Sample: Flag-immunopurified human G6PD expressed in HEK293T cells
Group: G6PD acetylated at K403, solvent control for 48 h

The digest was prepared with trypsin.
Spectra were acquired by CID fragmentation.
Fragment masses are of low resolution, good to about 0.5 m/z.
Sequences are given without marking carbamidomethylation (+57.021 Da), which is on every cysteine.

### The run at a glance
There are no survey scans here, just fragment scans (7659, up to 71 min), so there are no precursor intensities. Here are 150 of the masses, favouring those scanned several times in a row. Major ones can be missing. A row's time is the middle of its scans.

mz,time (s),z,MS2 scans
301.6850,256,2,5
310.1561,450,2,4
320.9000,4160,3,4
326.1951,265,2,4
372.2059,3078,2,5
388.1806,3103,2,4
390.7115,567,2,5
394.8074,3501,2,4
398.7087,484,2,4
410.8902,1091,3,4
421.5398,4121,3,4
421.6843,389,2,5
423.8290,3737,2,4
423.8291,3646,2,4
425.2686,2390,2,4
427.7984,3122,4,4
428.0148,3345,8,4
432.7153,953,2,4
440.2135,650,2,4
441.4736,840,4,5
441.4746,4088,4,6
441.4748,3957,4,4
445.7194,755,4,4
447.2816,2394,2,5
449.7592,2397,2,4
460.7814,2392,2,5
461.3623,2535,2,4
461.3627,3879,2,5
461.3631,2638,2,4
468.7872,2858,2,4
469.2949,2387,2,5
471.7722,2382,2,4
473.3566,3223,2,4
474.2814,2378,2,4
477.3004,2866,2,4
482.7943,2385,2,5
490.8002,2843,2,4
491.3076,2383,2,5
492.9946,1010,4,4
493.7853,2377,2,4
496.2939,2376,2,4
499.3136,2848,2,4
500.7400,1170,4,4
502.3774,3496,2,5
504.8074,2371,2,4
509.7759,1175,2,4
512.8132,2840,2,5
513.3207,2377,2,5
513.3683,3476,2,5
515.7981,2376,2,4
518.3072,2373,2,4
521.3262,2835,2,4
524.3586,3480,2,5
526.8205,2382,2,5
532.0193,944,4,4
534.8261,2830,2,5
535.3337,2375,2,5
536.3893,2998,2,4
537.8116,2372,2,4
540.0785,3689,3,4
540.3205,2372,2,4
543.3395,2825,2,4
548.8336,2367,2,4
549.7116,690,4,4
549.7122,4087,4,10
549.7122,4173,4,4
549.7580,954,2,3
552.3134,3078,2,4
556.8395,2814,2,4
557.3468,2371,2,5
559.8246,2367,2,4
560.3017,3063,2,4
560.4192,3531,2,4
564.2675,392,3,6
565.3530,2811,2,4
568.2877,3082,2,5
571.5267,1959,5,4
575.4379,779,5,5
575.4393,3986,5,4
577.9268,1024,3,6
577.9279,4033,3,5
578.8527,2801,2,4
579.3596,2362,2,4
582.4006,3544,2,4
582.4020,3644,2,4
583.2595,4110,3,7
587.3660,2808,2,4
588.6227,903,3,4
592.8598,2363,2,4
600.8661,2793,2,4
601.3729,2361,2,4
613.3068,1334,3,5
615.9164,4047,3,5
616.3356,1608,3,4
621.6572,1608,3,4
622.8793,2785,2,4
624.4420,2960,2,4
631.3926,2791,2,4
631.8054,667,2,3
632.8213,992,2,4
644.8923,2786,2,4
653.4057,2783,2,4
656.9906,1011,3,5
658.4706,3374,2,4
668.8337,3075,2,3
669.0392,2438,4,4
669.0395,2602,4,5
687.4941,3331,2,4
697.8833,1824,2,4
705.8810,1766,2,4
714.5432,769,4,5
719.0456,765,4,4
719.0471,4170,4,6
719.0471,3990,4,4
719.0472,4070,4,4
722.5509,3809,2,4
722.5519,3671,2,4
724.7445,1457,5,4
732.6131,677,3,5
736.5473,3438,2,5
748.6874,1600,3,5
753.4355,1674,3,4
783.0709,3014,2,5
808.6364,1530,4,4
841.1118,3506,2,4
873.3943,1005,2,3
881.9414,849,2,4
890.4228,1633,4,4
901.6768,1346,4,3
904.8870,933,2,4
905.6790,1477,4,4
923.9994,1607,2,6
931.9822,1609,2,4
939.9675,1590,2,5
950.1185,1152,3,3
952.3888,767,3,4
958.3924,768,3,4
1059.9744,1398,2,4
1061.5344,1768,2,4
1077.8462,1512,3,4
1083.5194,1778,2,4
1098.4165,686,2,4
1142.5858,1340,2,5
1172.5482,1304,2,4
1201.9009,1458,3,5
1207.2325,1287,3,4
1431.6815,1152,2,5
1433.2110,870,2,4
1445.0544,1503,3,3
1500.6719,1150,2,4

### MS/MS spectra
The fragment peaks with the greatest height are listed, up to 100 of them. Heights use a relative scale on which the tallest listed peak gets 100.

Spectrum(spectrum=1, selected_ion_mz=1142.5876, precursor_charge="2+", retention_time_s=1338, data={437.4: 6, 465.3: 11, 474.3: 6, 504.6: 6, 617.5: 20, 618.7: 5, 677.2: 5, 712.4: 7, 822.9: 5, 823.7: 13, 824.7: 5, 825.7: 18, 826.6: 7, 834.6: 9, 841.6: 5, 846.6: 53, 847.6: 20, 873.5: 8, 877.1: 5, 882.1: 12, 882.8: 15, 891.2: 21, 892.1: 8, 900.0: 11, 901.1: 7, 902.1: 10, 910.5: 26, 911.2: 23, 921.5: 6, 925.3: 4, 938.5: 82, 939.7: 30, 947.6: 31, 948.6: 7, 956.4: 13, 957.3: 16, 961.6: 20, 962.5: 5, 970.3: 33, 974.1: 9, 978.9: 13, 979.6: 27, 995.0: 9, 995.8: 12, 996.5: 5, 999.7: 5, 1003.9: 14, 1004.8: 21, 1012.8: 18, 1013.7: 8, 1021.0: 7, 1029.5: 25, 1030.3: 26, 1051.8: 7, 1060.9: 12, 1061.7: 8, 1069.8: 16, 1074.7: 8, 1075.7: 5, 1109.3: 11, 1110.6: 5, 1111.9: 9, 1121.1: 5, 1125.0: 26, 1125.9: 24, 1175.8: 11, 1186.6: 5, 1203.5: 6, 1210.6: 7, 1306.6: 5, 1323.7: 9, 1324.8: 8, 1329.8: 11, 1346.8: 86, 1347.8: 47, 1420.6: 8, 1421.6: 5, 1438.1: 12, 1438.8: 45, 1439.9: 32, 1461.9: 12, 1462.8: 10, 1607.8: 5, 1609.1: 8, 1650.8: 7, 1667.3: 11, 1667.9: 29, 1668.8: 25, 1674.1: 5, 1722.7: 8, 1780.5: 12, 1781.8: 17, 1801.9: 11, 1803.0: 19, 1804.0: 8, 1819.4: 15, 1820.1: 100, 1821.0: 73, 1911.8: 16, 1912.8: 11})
Potential peptides: {"IITHPNFN(deam)GNTLDNDIMLIK": 0.95}
From: Trypsin (P00761, Sus scrofa), a common contaminant
Fragment ions: 504.6 = y4 | 617.5 = y5 | 846.6 = y7 | 961.6 = y8 | 1074.7 = y9 | 1175.8 = y10 | 1346.8 = y12 | 1461.9 = y13 | 1820.1 = y16 | 1029.5 = y18++ | 465.3 = b4 | 823.7 = b7 | 938.5 = b8 | 1210.6 = b11 | 1323.7 = b12 | 1438.8 = b13 | 1667.9 = b15 | 834.6 = b15++ | 891.2 = b16++ | 1069.8 = b19++ | 970.3 = y17-H2O++ | 921.5 = b8-NH3 | 1420.6 = b13-H2O | 1650.8 = b15-NH3 | 437.4 = a4 | 910.5 = y16++ or a8 | 618.7 = y5 M+1 | 824.7 = b7 M+1 | 847.6 = y7 M+1 | 939.7 = b8 M+1 | 962.5 = y8 M+1 | 1075.7 = y9 M+1 | 1324.8 = b12 M+1 | 1347.8 = y12 M+1 | 1421.6 = b13-H2O M+1 | 1439.9 = b13 M+1 | 1462.8 = y13 M+1 | 1668.8 = b15 M+1 | 1821.0 = y16 M+1

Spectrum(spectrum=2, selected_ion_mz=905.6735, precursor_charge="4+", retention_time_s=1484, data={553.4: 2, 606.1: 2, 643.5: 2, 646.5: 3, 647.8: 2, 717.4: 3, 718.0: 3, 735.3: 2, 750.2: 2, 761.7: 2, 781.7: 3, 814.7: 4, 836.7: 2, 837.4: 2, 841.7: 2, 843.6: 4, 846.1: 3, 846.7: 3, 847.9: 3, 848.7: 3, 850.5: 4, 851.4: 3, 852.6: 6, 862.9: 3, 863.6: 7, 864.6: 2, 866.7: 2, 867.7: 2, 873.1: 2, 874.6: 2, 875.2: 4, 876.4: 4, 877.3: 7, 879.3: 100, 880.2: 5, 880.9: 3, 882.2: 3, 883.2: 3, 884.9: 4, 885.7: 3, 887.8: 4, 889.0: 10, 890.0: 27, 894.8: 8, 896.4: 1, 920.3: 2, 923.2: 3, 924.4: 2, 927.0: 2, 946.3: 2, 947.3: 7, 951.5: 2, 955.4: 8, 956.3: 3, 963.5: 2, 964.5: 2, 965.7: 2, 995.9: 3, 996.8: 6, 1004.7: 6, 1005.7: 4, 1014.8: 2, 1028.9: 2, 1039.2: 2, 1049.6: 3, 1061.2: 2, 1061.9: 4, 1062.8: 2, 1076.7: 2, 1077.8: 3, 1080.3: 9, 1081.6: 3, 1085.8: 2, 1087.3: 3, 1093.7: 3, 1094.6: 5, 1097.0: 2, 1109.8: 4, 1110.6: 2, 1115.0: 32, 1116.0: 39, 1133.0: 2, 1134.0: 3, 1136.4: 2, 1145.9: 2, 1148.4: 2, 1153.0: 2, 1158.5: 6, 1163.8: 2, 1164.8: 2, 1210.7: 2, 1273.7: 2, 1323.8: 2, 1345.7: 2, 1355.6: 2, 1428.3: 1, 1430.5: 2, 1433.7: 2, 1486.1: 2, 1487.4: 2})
Potential peptides: {"DVM(ox)QNHLLQM(ox)LCLVAMEKPASTNSDDVRDEK": 0.60, "DVMQNHLLQM(ox)LCLVAM(ox)EKPASTNSDDVRDEK": 0.30, "DVM(ox)QNHLLQMLCLVAM(ox)EKPASTNSDDVRDEK": 0.05}
The site of the modification is ambiguous.
From: Glucose-6-phosphate 1-dehydrogenase (G6PD, P11413)
Fragment ions (top candidate): 646.5 = y5 | 846.1 = y15++ | 1116.0 = b29+++ | 879.3 = y23-H2O+++

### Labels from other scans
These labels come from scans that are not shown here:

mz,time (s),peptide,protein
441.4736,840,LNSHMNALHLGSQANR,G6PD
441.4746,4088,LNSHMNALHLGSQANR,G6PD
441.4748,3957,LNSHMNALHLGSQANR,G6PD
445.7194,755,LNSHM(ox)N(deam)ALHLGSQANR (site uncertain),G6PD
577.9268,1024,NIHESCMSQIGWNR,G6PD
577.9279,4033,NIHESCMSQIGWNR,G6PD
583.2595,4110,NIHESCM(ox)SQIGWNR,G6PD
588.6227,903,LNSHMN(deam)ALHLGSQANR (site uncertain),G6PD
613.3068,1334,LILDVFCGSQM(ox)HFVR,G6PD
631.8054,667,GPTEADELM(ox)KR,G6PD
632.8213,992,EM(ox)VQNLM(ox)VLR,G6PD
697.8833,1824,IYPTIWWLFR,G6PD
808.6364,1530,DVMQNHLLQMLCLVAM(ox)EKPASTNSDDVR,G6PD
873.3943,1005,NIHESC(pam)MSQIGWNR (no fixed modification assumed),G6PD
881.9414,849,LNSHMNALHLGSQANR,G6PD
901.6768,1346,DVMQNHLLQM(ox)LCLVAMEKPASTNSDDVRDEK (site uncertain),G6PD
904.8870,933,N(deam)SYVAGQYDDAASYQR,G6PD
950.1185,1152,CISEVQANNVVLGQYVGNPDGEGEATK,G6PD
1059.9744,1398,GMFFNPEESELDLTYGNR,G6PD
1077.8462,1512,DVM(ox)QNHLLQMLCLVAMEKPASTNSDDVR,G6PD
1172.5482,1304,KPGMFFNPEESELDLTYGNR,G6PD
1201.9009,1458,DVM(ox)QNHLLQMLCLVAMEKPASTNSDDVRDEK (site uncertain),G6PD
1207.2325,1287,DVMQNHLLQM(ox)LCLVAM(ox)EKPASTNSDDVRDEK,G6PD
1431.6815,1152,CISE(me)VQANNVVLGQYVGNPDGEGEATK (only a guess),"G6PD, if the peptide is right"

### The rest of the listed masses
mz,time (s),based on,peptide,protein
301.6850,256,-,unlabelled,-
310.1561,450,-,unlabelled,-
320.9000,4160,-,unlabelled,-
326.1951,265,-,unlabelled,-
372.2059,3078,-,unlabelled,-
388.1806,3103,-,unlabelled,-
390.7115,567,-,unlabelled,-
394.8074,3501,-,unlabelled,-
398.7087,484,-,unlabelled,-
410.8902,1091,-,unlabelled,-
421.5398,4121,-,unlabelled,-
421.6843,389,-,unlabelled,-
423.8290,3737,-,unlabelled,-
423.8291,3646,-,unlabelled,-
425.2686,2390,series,"likely an ethoxylated polymer, one of a series 44.026 Da apart in neutral mass",-
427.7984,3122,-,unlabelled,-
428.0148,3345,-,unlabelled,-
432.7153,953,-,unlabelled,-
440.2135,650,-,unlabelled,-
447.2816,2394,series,"likely an ethoxylated polymer, one of a series 44.026 Da apart in neutral mass",-
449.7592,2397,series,"likely an ethoxylated polymer, one of a series 44.026 Da apart in neutral mass",-
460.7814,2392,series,"likely an ethoxylated polymer, one of a series 44.026 Da apart in neutral mass",-
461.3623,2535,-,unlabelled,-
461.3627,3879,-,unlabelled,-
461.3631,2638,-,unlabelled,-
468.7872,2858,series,"likely an ethoxylated polymer, one of a series 44.026 Da apart in neutral mass",-
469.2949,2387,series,"likely an ethoxylated polymer, one of a series 44.026 Da apart in neutral mass",-
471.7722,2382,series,"likely an ethoxylated polymer, one of a series 44.026 Da apart in neutral mass",-
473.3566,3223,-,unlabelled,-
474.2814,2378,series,"likely an ethoxylated polymer, one of a series 44.026 Da apart in neutral mass",-
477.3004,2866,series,"likely an ethoxylated polymer, one of a series 44.026 Da apart in neutral mass",-
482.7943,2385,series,"likely an ethoxylated polymer, one of a series 44.026 Da apart in neutral mass",-
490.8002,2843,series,"likely an ethoxylated polymer, one of a series 44.026 Da apart in neutral mass",-
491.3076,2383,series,"likely an ethoxylated polymer, one of a series 44.026 Da apart in neutral mass",-
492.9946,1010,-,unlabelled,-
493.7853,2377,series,"likely an ethoxylated polymer, one of a series 44.026 Da apart in neutral mass",-
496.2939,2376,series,"likely an ethoxylated polymer, one of a series 44.026 Da apart in neutral mass",-
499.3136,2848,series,"likely an ethoxylated polymer, one of a series 44.026 Da apart in neutral mass",-
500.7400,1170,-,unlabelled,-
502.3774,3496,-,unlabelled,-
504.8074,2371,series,"likely an ethoxylated polymer, one of a series 44.026 Da apart in neutral mass",-
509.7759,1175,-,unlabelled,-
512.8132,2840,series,"likely an ethoxylated polymer, one of a series 44.026 Da apart in neutral mass",-
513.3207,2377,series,"likely an ethoxylated polymer, one of a series 44.026 Da apart in neutral mass",-
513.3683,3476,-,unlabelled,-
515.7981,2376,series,"likely an ethoxylated polymer, one of a series 44.026 Da apart in neutral mass",-
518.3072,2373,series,"likely an ethoxylated polymer, one of a series 44.026 Da apart in neutral mass",-
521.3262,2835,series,"likely an ethoxylated polymer, one of a series 44.026 Da apart in neutral mass",-
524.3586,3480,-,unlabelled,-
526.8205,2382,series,"likely an ethoxylated polymer, one of a series 44.026 Da apart in neutral mass",-
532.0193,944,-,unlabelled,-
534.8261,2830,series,"likely an ethoxylated polymer, one of a series 44.026 Da apart in neutral mass",-
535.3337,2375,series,"likely an ethoxylated polymer, one of a series 44.026 Da apart in neutral mass",-
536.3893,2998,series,"likely an ethoxylated polymer, one of a series 44.026 Da apart in neutral mass",-
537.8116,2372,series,"likely an ethoxylated polymer, one of a series 44.026 Da apart in neutral mass",-
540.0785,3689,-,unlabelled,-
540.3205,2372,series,"likely an ethoxylated polymer, one of a series 44.026 Da apart in neutral mass",-
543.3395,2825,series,"likely an ethoxylated polymer, one of a series 44.026 Da apart in neutral mass",-
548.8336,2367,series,"likely an ethoxylated polymer, one of a series 44.026 Da apart in neutral mass",-
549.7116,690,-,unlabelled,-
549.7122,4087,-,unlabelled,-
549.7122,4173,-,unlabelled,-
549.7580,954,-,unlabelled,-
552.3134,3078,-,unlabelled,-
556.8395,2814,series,"likely an ethoxylated polymer, one of a series 44.026 Da apart in neutral mass",-
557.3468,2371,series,"likely an ethoxylated polymer, one of a series 44.026 Da apart in neutral mass",-
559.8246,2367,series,"likely an ethoxylated polymer, one of a series 44.026 Da apart in neutral mass",-
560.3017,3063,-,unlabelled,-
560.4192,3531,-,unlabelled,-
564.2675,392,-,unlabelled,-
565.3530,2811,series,"likely an ethoxylated polymer, one of a series 44.026 Da apart in neutral mass",-
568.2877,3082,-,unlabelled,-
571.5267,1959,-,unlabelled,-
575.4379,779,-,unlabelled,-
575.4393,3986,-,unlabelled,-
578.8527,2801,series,"likely an ethoxylated polymer, one of a series 44.026 Da apart in neutral mass",-
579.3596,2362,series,"likely an ethoxylated polymer, one of a series 44.026 Da apart in neutral mass",-
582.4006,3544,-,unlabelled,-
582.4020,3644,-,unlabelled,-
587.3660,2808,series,"likely an ethoxylated polymer, one of a series 44.026 Da apart in neutral mass",-
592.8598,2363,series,"likely an ethoxylated polymer, one of a series 44.026 Da apart in neutral mass",-
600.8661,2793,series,"likely an ethoxylated polymer, one of a series 44.026 Da apart in neutral mass",-
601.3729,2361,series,"likely an ethoxylated polymer, one of a series 44.026 Da apart in neutral mass",-
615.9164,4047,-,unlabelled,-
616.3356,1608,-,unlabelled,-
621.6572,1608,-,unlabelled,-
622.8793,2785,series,"likely an ethoxylated polymer, one of a series 44.026 Da apart in neutral mass",-
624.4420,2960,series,"likely an ethoxylated polymer, one of a series 44.026 Da apart in neutral mass",-
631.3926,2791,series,"likely an ethoxylated polymer, one of a series 44.026 Da apart in neutral mass",-
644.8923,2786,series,"likely an ethoxylated polymer, one of a series 44.026 Da apart in neutral mass",-
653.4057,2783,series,"likely an ethoxylated polymer, one of a series 44.026 Da apart in neutral mass",-
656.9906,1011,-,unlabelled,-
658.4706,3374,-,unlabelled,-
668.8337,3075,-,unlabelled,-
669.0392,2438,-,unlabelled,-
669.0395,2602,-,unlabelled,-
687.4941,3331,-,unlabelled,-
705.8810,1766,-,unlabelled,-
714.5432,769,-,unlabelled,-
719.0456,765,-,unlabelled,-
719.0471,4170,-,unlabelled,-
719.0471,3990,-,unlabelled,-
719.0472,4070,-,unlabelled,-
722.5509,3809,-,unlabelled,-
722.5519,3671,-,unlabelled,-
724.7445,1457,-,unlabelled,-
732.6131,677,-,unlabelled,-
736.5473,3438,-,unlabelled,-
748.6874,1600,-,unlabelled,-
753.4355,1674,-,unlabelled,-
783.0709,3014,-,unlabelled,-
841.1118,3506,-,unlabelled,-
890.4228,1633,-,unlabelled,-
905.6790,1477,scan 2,DVM(ox)QNHLLQM(ox)LCLVAMEKPASTNSDDVRDEK (site uncertain),G6PD
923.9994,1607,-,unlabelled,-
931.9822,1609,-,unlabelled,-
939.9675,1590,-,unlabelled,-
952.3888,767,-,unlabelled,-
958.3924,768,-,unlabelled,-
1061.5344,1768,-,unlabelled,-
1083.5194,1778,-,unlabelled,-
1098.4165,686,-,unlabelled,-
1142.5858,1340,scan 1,IITHPNFN(deam)GNTLDNDIMLIK,"Trypsin (P00761) of Sus scrofa, a contaminant"
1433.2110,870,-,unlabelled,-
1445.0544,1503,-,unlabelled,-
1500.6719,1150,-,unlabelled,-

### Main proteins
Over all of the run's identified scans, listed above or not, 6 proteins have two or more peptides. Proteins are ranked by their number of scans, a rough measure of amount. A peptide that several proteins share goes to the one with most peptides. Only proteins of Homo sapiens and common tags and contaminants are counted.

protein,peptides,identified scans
"Glucose-6-phosphate 1-dehydrogenase (G6PD, P11413)",97,1622
"Trypsin (P00761, Sus scrofa), a common contaminant",4,22
"Keratin, type II cytoskeletal 1 (KRT1, P04264), a common contaminant",11,14
"Keratin, type I cytoskeletal 9 (KRT9, P35527), a common contaminant",5,5
"Keratin, type I cytoskeletal 10 (KRT10, P13645), a common contaminant",4,5
"60 kDa heat shock protein, mitochondrial (HSPD1, P10809)",2,3